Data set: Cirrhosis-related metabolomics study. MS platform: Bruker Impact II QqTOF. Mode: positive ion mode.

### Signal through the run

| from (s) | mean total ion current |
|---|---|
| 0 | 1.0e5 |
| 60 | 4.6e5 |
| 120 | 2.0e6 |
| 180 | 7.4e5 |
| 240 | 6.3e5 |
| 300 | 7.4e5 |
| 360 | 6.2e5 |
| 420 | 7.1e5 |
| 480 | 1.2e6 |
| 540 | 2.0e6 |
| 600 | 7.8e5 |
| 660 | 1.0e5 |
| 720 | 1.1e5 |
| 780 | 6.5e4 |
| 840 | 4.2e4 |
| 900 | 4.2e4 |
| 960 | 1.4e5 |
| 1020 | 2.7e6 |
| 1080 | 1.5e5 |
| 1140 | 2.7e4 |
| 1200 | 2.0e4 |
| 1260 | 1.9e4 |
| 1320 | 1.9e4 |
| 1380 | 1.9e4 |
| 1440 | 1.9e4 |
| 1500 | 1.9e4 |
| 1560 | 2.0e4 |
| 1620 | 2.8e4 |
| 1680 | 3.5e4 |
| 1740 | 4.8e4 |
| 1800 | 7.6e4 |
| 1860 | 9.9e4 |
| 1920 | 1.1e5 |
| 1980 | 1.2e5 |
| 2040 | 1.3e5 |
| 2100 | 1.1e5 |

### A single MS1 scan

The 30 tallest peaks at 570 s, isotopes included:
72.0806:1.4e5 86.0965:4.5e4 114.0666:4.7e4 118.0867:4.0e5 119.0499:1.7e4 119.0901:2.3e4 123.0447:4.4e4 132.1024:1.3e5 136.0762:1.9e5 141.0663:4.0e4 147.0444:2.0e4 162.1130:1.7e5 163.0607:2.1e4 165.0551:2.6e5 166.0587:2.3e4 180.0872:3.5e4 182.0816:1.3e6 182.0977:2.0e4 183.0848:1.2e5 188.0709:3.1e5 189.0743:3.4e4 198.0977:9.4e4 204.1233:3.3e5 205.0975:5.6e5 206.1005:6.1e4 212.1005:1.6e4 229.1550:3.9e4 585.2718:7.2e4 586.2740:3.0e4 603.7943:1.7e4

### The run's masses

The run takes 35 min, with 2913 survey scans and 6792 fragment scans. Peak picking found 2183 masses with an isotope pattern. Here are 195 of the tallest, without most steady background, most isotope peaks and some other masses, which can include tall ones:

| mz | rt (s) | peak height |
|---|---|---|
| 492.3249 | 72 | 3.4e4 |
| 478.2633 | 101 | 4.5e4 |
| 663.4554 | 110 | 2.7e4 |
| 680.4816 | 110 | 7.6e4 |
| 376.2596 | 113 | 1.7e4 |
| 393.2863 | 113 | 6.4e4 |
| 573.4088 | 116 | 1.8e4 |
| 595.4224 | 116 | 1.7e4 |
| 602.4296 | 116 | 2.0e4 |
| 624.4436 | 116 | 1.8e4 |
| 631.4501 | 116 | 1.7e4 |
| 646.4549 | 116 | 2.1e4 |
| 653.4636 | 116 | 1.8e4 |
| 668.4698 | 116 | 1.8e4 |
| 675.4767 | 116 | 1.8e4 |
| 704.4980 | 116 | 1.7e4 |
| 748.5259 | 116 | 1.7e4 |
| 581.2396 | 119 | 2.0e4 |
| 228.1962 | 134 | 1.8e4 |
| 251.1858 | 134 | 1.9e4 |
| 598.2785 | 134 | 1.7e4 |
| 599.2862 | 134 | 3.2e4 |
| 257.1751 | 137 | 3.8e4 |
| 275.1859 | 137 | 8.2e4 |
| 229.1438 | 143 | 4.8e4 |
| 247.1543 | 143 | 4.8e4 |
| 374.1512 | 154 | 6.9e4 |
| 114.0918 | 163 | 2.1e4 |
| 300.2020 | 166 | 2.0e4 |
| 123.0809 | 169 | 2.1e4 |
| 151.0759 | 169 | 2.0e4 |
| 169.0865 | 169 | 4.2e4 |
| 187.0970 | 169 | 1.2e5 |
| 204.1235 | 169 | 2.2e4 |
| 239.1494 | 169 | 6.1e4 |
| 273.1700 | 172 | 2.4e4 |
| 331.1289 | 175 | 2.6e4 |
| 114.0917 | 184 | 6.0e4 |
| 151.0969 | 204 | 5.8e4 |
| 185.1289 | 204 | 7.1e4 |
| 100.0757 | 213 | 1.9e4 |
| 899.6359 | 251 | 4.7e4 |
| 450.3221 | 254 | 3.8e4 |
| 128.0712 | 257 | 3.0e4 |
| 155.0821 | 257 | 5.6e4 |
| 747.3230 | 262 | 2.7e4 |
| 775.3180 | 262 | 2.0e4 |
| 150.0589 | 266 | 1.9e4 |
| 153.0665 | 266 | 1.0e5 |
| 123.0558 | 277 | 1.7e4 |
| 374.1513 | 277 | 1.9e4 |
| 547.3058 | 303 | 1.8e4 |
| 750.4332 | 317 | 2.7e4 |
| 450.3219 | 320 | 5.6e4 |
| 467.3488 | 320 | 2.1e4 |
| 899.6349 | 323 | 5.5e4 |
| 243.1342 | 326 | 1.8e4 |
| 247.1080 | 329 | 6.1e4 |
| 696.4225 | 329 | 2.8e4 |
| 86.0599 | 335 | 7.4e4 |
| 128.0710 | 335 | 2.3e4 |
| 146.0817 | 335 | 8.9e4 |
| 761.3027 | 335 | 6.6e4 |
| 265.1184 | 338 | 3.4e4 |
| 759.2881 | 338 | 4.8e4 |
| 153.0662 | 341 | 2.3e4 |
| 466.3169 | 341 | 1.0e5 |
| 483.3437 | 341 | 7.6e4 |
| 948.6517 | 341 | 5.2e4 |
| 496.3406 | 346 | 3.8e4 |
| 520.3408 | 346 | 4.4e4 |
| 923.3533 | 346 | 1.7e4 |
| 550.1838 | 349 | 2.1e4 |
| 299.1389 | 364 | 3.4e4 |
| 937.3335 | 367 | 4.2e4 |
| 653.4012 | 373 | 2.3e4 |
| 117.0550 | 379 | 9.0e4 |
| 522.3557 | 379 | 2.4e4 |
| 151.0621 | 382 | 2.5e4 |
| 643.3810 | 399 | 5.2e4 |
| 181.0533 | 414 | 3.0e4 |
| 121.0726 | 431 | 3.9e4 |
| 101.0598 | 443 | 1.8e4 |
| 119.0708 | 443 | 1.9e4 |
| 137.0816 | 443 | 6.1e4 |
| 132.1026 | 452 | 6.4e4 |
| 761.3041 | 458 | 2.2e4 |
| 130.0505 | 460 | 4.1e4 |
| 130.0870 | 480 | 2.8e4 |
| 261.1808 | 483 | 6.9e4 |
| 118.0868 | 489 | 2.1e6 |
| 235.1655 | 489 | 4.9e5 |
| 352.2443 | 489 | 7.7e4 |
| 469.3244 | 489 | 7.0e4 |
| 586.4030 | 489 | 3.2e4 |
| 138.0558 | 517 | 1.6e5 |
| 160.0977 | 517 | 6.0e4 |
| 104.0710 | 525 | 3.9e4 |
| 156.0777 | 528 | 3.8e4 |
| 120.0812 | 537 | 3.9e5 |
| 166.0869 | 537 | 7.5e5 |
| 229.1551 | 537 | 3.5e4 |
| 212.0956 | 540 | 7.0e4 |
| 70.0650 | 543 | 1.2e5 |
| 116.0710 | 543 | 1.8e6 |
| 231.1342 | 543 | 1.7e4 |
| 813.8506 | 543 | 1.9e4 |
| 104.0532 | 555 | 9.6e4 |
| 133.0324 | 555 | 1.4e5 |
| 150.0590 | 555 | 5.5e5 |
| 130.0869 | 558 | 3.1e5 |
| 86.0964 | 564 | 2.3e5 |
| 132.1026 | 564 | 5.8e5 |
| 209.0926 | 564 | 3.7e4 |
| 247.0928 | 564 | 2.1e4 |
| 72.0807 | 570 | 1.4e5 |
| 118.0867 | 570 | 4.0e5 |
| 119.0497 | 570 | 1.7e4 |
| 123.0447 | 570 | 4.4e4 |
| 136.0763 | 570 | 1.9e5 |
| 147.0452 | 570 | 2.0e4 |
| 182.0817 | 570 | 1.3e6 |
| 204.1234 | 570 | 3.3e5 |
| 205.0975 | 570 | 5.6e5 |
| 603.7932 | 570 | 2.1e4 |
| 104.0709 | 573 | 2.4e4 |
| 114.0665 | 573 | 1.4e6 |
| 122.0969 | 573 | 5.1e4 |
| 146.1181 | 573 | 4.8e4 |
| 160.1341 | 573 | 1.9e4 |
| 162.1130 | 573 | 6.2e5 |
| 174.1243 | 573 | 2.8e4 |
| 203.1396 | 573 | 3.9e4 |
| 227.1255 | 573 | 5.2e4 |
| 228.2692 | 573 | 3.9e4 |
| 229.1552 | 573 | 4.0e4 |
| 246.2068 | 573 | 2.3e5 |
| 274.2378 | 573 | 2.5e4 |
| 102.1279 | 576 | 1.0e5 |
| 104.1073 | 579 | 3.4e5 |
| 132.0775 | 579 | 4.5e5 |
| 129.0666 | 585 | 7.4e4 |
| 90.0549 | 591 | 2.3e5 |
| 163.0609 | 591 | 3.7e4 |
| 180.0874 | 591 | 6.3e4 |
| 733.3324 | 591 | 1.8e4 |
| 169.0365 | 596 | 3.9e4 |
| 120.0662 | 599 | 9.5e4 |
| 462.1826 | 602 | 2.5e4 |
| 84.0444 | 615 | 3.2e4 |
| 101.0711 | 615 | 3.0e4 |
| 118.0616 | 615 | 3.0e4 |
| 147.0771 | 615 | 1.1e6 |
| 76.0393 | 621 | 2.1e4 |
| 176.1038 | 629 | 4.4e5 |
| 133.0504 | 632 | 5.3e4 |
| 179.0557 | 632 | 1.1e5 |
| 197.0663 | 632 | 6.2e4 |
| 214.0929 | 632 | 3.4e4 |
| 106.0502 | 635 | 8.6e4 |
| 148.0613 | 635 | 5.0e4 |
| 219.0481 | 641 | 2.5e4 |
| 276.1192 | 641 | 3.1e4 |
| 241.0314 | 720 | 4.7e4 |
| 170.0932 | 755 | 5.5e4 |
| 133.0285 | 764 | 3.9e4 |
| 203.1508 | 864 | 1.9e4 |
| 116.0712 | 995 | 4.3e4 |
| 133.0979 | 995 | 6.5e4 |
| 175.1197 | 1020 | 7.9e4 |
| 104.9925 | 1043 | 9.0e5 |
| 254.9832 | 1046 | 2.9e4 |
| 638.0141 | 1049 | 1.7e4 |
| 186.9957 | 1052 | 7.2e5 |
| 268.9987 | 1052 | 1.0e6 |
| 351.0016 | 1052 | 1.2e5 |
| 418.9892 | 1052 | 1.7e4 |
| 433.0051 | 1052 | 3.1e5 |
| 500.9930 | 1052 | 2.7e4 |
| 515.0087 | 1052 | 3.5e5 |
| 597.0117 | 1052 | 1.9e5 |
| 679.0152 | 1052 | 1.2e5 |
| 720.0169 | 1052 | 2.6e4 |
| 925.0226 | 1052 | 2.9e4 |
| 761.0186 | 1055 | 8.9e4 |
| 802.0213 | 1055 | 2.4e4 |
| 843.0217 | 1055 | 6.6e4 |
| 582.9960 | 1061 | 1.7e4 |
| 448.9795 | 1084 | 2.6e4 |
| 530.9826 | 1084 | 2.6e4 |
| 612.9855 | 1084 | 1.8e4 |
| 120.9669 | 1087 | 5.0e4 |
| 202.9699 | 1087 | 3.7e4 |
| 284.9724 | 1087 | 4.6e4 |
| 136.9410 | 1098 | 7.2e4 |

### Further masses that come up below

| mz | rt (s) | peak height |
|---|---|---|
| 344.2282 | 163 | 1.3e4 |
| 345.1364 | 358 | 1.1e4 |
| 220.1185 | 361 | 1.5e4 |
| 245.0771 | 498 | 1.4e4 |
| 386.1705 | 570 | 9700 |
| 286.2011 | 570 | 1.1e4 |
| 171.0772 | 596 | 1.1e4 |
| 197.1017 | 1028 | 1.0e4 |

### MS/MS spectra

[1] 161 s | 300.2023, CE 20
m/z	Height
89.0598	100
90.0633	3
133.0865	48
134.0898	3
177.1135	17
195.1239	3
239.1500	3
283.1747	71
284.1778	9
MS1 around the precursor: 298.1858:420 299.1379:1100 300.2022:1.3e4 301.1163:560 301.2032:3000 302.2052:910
C12H26O7, seen as [M+NH4]+; assigned to Hexaethylene glycol, OCCOCCOCCOCCOCCOCCO.
Annotated peaks: 89.0598 C4H9O2+; 133.0865 C6H13O3+; 283.1747 C12H27O7+ loss of NH3
Possible structures for C12H26O7 [M+NH4]+ (probability): Hexaethylene glycol, OCCOCCOCCOCCOCCOCCO: 94%; something else: 6%

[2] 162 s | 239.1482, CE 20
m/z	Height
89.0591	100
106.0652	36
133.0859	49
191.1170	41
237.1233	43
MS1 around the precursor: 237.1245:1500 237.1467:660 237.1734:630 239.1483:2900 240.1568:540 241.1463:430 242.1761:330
Tentatively pentaethylene glycol, OCCOCCOCCOCCOCCO (C10H22O6, [M+H]+).
Annotated peaks: 89.0591 C4H9O2+; 133.0859 C6H13O3+
Possible structures for C10H22O6 [M+H]+ (probability): pentaethylene glycol, OCCOCCOCCOCCOCCO: 66%; something else: 34%

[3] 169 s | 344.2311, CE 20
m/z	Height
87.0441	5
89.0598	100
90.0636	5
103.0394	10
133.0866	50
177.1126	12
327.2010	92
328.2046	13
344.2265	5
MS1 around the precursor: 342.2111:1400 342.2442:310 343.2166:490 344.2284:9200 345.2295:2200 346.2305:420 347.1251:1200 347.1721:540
C14H30O8, seen as [M+NH4]+; assigned to heptaethylene glycol, OCCOCCOCCOCCOCCOCCOCCO.
Annotated peaks: 87.0441 C4H7O2+; 89.0598 C4H9O2+; 103.0394 C4H7O3+; 133.0866 C6H13O3+; 177.1126 C8H17O4+; 327.2010 C14H31O8+ loss of NH3; 344.2265 C14H34NO8+ precursor
Possible structures for C14H30O8 [M+NH4]+ (probability): heptaethylene glycol, OCCOCCOCCOCCOCCOCCOCCO: 95%; something else: 5%

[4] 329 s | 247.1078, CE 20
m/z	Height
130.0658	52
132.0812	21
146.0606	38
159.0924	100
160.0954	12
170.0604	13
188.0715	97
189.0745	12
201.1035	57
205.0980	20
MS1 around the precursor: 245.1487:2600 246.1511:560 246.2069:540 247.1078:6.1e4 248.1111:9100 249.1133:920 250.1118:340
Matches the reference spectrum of N-Acetyltryptophan. Formula C13H14N2O3, ion [M+H]+, structure CC(=O)NC(Cc1c[nH]c2ccccc12)C(=O)O.
Annotated peaks: 130.0658 C9H8N+ indolylmethyl (quinolinium); 132.0812 C9H10N+; 146.0606 C9H8NO+; 159.0924 C10H11N2+ tryptophan immonium; 170.0604 C11H8NO+ loss of C2H7NO2; 188.0715 C11H10NO2+ loss of C2H5NO; 201.1035 C12H13N2O+ loss of CH2O2; 205.0980 C11H13N2O2+ loss of C2H2O

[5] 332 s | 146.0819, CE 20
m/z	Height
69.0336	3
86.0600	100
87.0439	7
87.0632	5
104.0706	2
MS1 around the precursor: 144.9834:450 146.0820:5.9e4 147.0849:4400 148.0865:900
Level 2: 4-acetamidobutanoate | C6H11NO3 | [M+H]+ | CC(=O)NCCCC(=O)O.
Annotated peaks: 69.0336 C4H5O+ loss of C2H7NO2; 86.0600 C4H8NO+ loss of C2H4O2; 87.0439 C4H7O2+ loss of C2H5NO; 104.0706 C4H10NO2+ loss of C2H2O

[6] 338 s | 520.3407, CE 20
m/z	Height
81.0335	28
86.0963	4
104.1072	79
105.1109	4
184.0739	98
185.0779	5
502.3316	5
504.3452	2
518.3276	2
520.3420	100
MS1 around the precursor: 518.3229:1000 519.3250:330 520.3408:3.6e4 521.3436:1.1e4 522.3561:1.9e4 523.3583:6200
LPC 18:2, C26H50NO7P, [M+H]+; lysophosphatidylcholine by its class-specific fragments.
Annotated peaks: 81.0335 C5H5O+; 104.1072 C5H14NO+; 184.0739 C5H15NO4P+; 502.3316 C26H49NO6P+ loss of H2O; 520.3420 C26H51NO7P+ precursor

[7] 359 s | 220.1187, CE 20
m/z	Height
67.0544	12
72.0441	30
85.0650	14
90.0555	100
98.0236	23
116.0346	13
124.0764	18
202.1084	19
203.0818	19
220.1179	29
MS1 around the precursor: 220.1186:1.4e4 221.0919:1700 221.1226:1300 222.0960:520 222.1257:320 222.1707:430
Level 2: pantothenic acid | C9H17NO5 | [M+H]+ | O=C(NCCC(=O)O)C(O)C(C)(C)CO.
Annotated peaks: 72.0441 C3H6NO+; 85.0650 C5H9O+; 90.0555 C3H8NO2+; 98.0236 C4H4NO2+; 116.0346 C4H6NO3+; 124.0764 C7H10NO+; 202.1084 C9H16NO4+ loss of H2O; 220.1179 C9H18NO5+ precursor

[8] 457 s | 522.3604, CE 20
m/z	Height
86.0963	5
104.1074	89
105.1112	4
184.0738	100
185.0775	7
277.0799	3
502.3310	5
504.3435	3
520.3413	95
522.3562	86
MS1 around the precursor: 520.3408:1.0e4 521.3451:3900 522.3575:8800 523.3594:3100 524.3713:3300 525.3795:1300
Level 3: C26H52NO7P | [M+H]+ | LPC 18:1 or isomer. Double-bond position and branching are not determined.
Annotated peaks: 86.0963 C5H12N+; 104.1074 C5H14NO+; 184.0738 C5H15NO4P+; 504.3435 C26H51NO6P+ loss of H2O; 522.3562 C26H53NO7P+ precursor

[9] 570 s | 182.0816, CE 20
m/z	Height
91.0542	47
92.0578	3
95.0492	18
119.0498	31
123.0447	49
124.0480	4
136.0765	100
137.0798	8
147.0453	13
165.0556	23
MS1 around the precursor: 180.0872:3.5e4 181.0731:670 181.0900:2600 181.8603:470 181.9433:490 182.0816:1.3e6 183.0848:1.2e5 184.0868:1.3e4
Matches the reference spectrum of Tyrosine. Formula C9H11NO3, ion [M+H]+, structure NC(Cc1ccc(O)cc1)C(=O)O.
Annotated peaks: 91.0542 C7H7+ loss of C2H5NO3; 95.0492 C6H7O+ loss of C3H5NO2; 119.0498 C8H7O+ loss of CH5NO2; 123.0447 C7H7O2+ loss of C2H5NO; 136.0765 C8H10NO+ loss of CH2O2; 147.0453 C9H7O2+ loss of H2O + NH3; 165.0556 C9H9O3+ loss of NH3

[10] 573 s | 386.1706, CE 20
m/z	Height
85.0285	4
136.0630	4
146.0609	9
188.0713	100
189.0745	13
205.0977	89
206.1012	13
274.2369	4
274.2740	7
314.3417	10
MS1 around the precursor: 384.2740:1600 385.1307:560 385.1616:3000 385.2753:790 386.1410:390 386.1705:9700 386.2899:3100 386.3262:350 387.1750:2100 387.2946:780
[M+NH4]+ of C20H20N2O5, probably O=C(O)C(Cc1ccc(O)cc1)NC(Cc1c[nH]c2ccccc12)C(=O)O.
Annotated peaks: 146.0609 C9H8NO+; 188.0713 C11H10NO2+; 205.0977 C11H13N2O2+
Possible structures for C20H20N2O5 [M+NH4]+ (probability): O=C(O)C(Cc1ccc(O)cc1)NC(Cc1c[nH]c2ccccc12)C(=O)O: 76%; something else: 24%

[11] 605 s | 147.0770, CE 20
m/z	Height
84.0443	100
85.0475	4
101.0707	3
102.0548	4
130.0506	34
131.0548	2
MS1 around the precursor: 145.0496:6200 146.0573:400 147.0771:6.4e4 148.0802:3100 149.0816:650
Glutamine, C5H10N2O3, [M+H]+, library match (level 2). SMILES N=C(O)CCC(N)C(=O)O.
Annotated peaks: 84.0443 C4H6NO+ loss of CH5NO2; 101.0707 C4H9N2O+ loss of CH2O2; 102.0548 C4H8NO2+ loss of CH3NO; 130.0506 C5H8NO3+ loss of NH3

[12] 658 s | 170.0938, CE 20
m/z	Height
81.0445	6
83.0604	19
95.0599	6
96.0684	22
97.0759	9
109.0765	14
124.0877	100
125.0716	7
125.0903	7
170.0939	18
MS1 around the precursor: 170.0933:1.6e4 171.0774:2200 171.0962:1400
[M+H]+ of 1-Methyl-L-histidine (C7H11N3O2); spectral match. Cn1cnc(CC(N)C(=O)O)c1 The isomer alpha-Methylhistidine (CC(N)(Cc1c[nH]cn1)C(=O)O) fits about as well.
Annotated peaks: 81.0445 C4H5N2+ loss of C3H7NO2; 83.0604 C4H7N2+ loss of C3H5NO2; 95.0599 C5H7N2+ loss of C2H5NO2; 97.0759 C5H9N2+ loss of C2H3NO2; 109.0765 C6H9N2+ loss of CH3NO2; 124.0877 C6H10N3+ loss of CH2O2; 125.0716 C6H9N2O+ loss of CH3NO; 170.0939 C7H12N3O2+ precursor

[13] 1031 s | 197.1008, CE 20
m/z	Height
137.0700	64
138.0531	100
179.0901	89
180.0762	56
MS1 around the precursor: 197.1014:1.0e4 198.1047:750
[M+Na]+ of C6H14N4O2, probably Arginine, NC(N)=NCCCC(N)C(=O)O.
Annotated peaks: 137.0700 C5H10N2NaO+ loss of CH4N2O; 138.0531 C5H9NNaO2+ loss of CH5N3; 179.0901 C6H12N4NaO+ loss of H2O; 180.0762 C6H11N3NaO2+ loss of NH3
Possible structures for C6H14N4O2 [M+Na]+ (probability): Arginine, NC(N)=NCCCC(N)C(=O)O: 77%; something else: 23%

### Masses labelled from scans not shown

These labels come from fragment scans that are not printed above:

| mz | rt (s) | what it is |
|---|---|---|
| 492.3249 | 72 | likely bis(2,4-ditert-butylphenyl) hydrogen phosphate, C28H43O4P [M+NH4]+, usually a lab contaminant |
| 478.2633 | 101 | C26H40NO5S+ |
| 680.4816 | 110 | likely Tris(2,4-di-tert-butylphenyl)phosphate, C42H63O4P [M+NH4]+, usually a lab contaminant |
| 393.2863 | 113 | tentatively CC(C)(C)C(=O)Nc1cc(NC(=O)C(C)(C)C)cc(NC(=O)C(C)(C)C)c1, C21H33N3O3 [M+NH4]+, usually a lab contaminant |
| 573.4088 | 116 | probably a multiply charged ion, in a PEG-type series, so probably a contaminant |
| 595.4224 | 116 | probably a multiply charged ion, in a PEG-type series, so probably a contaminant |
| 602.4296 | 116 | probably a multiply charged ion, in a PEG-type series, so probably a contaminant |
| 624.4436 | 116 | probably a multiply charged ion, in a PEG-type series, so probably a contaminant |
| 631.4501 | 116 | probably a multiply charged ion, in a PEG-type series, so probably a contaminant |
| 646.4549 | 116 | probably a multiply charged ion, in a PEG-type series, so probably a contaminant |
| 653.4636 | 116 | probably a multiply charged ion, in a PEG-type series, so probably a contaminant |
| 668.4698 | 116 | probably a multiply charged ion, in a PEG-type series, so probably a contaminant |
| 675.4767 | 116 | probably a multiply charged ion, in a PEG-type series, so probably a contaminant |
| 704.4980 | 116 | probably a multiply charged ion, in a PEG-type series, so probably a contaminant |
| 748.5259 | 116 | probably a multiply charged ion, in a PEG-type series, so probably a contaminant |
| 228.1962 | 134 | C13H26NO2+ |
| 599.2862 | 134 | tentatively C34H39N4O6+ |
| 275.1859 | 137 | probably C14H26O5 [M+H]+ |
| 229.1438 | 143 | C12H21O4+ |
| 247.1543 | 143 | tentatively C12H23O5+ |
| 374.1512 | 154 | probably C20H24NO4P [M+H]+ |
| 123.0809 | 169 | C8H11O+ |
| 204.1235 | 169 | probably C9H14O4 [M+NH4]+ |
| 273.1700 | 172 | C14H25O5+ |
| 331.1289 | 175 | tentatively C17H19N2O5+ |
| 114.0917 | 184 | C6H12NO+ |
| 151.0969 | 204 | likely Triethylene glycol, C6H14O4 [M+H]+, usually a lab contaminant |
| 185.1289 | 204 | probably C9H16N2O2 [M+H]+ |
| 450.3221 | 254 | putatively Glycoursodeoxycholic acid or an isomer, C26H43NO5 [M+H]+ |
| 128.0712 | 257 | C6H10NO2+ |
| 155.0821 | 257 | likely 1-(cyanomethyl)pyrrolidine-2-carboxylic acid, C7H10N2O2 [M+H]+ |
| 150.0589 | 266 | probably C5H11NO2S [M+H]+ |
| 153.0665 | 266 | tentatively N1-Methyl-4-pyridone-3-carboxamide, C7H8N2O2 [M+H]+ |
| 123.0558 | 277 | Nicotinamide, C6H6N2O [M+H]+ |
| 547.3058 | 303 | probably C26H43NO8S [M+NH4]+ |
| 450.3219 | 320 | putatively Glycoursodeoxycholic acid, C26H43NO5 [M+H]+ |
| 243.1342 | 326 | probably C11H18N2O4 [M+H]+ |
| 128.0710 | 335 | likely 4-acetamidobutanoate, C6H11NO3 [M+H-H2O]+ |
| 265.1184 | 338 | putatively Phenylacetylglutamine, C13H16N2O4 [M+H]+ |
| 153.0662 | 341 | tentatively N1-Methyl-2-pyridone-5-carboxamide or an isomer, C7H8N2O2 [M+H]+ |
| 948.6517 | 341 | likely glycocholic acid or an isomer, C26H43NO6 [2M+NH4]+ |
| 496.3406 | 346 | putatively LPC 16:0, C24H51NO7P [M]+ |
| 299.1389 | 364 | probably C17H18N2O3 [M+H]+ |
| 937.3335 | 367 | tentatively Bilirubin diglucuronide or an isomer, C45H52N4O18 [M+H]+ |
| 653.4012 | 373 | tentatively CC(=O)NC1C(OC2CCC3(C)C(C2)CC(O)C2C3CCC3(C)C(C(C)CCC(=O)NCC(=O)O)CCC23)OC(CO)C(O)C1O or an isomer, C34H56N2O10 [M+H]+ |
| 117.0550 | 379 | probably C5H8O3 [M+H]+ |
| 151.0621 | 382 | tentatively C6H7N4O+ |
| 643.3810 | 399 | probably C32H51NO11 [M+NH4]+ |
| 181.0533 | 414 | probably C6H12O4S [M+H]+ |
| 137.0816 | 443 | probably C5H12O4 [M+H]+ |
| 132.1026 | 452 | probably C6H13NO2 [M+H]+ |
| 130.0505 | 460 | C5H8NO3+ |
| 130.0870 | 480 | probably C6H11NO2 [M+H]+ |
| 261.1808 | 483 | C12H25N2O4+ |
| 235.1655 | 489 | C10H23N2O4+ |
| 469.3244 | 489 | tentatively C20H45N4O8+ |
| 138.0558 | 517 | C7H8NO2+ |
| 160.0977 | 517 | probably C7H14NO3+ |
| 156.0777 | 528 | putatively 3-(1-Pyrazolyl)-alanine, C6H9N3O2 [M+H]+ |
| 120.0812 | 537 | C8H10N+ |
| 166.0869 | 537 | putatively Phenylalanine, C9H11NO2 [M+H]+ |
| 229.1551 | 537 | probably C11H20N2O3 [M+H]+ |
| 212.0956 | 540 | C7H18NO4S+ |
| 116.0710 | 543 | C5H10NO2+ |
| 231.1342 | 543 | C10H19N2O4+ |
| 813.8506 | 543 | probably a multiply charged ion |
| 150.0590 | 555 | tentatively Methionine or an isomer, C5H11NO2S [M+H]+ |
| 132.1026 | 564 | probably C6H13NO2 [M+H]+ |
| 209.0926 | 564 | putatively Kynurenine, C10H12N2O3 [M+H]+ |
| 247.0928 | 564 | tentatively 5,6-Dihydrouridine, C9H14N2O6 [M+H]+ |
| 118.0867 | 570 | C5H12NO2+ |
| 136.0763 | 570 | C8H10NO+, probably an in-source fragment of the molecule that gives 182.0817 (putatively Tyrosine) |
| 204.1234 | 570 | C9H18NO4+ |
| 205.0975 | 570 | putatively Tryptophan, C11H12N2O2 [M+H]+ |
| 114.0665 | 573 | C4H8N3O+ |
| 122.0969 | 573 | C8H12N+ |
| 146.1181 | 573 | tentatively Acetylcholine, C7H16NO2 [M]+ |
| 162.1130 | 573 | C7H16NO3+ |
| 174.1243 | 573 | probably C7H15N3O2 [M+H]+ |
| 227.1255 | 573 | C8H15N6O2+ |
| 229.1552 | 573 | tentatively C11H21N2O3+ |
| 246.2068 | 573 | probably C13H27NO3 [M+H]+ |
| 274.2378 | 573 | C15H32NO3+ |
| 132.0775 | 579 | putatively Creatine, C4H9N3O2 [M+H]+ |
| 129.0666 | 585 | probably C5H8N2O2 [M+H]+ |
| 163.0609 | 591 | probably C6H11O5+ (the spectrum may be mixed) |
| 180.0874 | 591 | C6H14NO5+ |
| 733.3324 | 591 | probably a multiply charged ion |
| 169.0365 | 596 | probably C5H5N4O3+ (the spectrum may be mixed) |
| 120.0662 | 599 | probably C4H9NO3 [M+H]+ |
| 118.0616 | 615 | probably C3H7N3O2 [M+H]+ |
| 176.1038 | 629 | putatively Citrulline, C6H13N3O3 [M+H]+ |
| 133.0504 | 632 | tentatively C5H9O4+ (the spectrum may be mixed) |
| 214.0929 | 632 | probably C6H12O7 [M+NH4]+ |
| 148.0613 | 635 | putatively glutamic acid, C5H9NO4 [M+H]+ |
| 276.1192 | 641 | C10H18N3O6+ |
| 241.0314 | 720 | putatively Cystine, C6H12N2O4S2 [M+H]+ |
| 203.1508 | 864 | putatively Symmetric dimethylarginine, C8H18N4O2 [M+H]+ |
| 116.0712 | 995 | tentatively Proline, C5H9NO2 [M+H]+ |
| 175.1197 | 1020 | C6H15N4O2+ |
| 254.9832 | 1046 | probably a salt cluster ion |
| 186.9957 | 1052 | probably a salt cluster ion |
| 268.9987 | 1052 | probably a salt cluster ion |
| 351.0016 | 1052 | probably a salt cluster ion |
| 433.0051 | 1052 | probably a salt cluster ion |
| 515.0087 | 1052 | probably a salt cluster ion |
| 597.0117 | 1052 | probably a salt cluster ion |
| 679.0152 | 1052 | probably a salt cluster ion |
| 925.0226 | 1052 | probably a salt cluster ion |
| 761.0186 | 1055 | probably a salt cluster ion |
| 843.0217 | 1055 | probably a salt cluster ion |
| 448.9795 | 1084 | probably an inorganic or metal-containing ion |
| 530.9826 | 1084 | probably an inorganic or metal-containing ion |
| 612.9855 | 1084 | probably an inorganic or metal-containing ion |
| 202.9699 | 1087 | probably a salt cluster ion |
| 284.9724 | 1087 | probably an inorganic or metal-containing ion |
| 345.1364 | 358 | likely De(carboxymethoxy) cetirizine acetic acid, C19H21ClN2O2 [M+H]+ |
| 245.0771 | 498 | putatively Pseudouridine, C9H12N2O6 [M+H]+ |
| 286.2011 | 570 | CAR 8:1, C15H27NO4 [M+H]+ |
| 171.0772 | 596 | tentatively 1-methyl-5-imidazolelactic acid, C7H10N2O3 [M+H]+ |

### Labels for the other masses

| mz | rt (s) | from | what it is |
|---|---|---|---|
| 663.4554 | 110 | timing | probably [M+H]+ of the molecule that gives 680.4816 (likely Tris(2,4-di-tert-butylphenyl)phosphate), usually a lab contaminant |
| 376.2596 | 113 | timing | probably [M+H]+ of the molecule that gives 393.2863 (C21H33N3O3), usually a lab contaminant |
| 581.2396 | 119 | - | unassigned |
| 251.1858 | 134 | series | likely an ethoxylated polymer, one of a series 44.026 Da apart in neutral mass |
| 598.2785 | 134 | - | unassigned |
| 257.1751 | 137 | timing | probably [M+H-H2O]+ of the molecule that gives 275.1859 (C14H26O5) |
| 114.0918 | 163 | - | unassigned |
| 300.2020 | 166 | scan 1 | Hexaethylene glycol, C12H26O7 [M+NH4]+, usually a lab contaminant |
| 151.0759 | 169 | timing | probably [M+H-2H2O]+ of the molecule that gives 204.1235 (C9H14O4) |
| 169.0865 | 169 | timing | probably [M+H-H2O]+ of the molecule that gives 204.1235 (C9H14O4) |
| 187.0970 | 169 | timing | probably [M+H]+ of the molecule that gives 204.1235 (C9H14O4) |
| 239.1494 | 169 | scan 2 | tentatively pentaethylene glycol, C10H22O6 [M+H]+, usually a lab contaminant |
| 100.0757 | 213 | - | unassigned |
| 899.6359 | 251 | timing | probably [2M+H]+ of the molecule that gives 450.3221 (putatively Glycoursodeoxycholic acid or an isomer) |
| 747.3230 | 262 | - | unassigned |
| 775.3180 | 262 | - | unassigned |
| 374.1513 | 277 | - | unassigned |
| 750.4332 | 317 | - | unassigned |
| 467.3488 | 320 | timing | probably [M+NH4]+ of the molecule that gives 450.3219 (putatively Glycoursodeoxycholic acid) |
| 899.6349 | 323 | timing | probably [2M+H]+ of the molecule that gives 450.3219 (putatively Glycoursodeoxycholic acid) |
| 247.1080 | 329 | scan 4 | putatively N-Acetyltryptophan, C13H14N2O3 [M+H]+ |
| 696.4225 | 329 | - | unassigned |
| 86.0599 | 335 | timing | probably an in-source fragment of the molecule that gives 146.0817 (putatively 4-acetamidobutanoate) |
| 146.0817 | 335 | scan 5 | putatively 4-acetamidobutanoate, C6H11NO3 [M+H]+ |
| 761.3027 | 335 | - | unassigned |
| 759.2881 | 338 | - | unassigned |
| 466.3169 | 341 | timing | probably [M+H]+ of the molecule that gives 948.6517 (likely glycocholic acid or an isomer) |
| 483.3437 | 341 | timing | probably [M+NH4]+ of the molecule that gives 948.6517 (likely glycocholic acid or an isomer) |
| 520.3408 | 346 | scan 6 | LPC 18:2, C26H50NO7P [M+H]+ |
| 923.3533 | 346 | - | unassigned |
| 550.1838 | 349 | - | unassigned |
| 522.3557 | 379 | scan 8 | tentatively LPC 18:1 or an isomer, C26H52NO7P [M+H]+ |
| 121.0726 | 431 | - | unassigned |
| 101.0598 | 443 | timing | probably [M+H-2H2O]+ of the molecule that gives 137.0816 (C5H12O4) |
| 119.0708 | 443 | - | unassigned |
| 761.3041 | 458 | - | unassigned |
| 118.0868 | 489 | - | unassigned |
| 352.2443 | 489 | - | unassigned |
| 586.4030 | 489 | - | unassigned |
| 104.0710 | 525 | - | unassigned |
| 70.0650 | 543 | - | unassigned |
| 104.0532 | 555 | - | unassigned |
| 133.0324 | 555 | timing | probably [M+H-NH3]+ of the molecule that gives 150.0590 (tentatively Methionine or an isomer) |
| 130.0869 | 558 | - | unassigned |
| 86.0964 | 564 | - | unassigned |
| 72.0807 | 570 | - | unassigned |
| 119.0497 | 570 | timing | probably an in-source fragment of the molecule that gives 182.0817 (putatively Tyrosine) |
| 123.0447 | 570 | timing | probably an in-source fragment of the molecule that gives 182.0817 (putatively Tyrosine) |
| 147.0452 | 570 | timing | probably an in-source fragment of the molecule that gives 182.0817 (putatively Tyrosine) |
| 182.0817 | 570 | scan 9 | putatively Tyrosine, C9H11NO3 [M+H]+ |
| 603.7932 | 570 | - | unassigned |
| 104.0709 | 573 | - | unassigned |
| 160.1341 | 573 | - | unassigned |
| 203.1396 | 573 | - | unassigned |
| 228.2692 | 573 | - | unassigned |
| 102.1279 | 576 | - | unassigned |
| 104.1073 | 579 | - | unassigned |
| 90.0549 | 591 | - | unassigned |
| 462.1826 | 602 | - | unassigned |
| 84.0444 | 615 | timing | probably an in-source fragment of the molecule that gives 147.0771 (putatively Glutamine) |
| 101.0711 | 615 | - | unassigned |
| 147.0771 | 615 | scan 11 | putatively Glutamine, C5H10N2O3 [M+H]+ |
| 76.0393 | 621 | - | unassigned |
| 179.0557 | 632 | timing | probably [M+H-H2O]+ of the molecule that gives 214.0929 (C6H12O7) |
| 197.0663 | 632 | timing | probably [M+H]+ of the molecule that gives 214.0929 (C6H12O7) |
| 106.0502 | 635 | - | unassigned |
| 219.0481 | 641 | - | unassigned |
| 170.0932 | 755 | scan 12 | putatively 1-Methyl-L-histidine or an isomer, C7H11N3O2 [M+H]+ |
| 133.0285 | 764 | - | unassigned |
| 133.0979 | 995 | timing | probably [M+NH4]+ of the molecule that gives 116.0712 (tentatively Proline) |
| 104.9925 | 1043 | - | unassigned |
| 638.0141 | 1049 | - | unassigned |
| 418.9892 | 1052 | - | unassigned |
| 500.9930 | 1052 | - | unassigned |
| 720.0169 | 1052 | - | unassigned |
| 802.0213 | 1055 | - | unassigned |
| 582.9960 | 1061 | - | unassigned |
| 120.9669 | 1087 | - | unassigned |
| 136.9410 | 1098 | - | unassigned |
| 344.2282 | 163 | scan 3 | heptaethylene glycol, C14H30O8 [M+NH4]+, usually a lab contaminant |
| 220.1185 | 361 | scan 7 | putatively pantothenic acid, C9H17NO5 [M+H]+ |
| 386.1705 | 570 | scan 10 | likely O=C(O)C(Cc1ccc(O)cc1)NC(Cc1c[nH]c2ccccc12)C(=O)O, C20H20N2O5 [M+NH4]+ |
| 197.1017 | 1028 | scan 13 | likely Arginine, C6H14N4O2 [M+Na]+ |

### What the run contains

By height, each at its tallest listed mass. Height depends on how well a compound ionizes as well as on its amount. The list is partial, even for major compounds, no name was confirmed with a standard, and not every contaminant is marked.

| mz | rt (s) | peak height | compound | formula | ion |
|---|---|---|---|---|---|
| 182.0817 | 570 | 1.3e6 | putatively Tyrosine | C9H11NO3 | [M+H]+ |
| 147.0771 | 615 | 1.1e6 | putatively Glutamine | C5H10N2O3 | [M+H]+ |
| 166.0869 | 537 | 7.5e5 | putatively Phenylalanine | C9H11NO2 | [M+H]+ |
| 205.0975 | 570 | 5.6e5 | putatively Tryptophan | C11H12N2O2 | [M+H]+ |
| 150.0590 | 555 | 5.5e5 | tentatively Methionine or an isomer | C5H11NO2S | [M+H]+ |
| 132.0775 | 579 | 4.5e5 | putatively Creatine | C4H9N3O2 | [M+H]+ |
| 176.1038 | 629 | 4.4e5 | putatively Citrulline | C6H13N3O3 | [M+H]+ |
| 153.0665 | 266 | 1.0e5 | tentatively N1-Methyl-4-pyridone-3-carboxamide | C7H8N2O2 | [M+H]+ |
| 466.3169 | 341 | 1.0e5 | likely glycocholic acid or an isomer | C26H43NO6 | probably [M+H]+ |
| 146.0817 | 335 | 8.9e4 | putatively 4-acetamidobutanoate | C6H11NO3 | [M+H]+ |
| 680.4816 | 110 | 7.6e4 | likely Tris(2,4-di-tert-butylphenyl)phosphate, usually a lab contaminant | C42H63O4P | [M+NH4]+ |
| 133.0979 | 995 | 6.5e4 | tentatively Proline | C5H9NO2 | probably [M+NH4]+ |
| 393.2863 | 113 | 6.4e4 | tentatively CC(C)(C)C(=O)Nc1cc(NC(=O)C(C)(C)C)cc(NC(=O)C(C)(C)C)c1, usually a lab contaminant | C21H33N3O3 | [M+NH4]+ |
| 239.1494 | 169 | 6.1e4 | tentatively pentaethylene glycol, usually a lab contaminant | C10H22O6 | [M+H]+ |
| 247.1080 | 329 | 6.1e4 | putatively N-Acetyltryptophan | C13H14N2O3 | [M+H]+ |
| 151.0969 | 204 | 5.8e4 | likely Triethylene glycol, usually a lab contaminant | C6H14O4 | [M+H]+ |
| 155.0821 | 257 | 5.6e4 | likely 1-(cyanomethyl)pyrrolidine-2-carboxylic acid | C7H10N2O2 | [M+H]+ |
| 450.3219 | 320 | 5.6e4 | putatively Glycoursodeoxycholic acid | C26H43NO5 | [M+H]+ |
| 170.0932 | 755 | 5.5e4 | putatively 1-Methyl-L-histidine or an isomer | C7H11N3O2 | [M+H]+ |
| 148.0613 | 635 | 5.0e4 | putatively glutamic acid | C5H9NO4 | [M+H]+ |
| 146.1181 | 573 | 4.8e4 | tentatively Acetylcholine | C7H16NO2 | [M]+ |
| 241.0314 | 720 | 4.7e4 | putatively Cystine | C6H12N2O4S2 | [M+H]+ |
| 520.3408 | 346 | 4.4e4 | LPC 18:2 | C26H50NO7P | [M+H]+ |
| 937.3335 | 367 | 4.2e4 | tentatively Bilirubin diglucuronide or an isomer | C45H52N4O18 | [M+H]+ |
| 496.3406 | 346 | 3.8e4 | putatively LPC 16:0 | C24H51NO7P | [M]+ |
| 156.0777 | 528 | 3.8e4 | putatively 3-(1-Pyrazolyl)-alanine | C6H9N3O2 | [M+H]+ |
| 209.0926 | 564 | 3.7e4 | putatively Kynurenine | C10H12N2O3 | [M+H]+ |
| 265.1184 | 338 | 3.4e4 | putatively Phenylacetylglutamine | C13H16N2O4 | [M+H]+ |
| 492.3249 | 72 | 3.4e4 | likely bis(2,4-ditert-butylphenyl) hydrogen phosphate, usually a lab contaminant | C28H43O4P | [M+NH4]+ |
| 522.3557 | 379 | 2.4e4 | tentatively LPC 18:1 or an isomer | C26H52NO7P | [M+H]+ |
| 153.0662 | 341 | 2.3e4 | tentatively N1-Methyl-2-pyridone-5-carboxamide or an isomer | C7H8N2O2 | [M+H]+ |
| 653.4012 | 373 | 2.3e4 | tentatively CC(=O)NC1C(OC2CCC3(C)C(C2)CC(O)C2C3CCC3(C)C(C(C)CCC(=O)NCC(=O)O)CCC23)OC(CO)C(O)C1O or an isomer | C34H56N2O10 | [M+H]+ |
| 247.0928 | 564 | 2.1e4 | tentatively 5,6-Dihydrouridine | C9H14N2O6 | [M+H]+ |
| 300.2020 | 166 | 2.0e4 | Hexaethylene glycol, usually a lab contaminant | C12H26O7 | [M+NH4]+ |
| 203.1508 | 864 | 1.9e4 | putatively Symmetric dimethylarginine | C8H18N4O2 | [M+H]+ |
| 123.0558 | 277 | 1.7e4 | Nicotinamide | C6H6N2O | [M+H]+ |
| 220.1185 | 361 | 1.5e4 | putatively pantothenic acid | C9H17NO5 | [M+H]+ |
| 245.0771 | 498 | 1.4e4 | putatively Pseudouridine | C9H12N2O6 | [M+H]+ |
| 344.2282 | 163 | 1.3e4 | heptaethylene glycol, usually a lab contaminant | C14H30O8 | [M+NH4]+ |
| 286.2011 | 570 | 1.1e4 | CAR 8:1 | C15H27NO4 | [M+H]+ |
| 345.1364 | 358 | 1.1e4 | likely De(carboxymethoxy) cetirizine acetic acid | C19H21ClN2O2 | [M+H]+ |
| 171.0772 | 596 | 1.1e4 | tentatively 1-methyl-5-imidazolelactic acid | C7H10N2O3 | [M+H]+ |
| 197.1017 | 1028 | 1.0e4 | likely Arginine | C6H14N4O2 | [M+Na]+ |
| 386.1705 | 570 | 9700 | likely O=C(O)C(Cc1ccc(O)cc1)NC(Cc1c[nH]c2ccccc12)C(=O)O | C20H20N2O5 | [M+NH4]+ |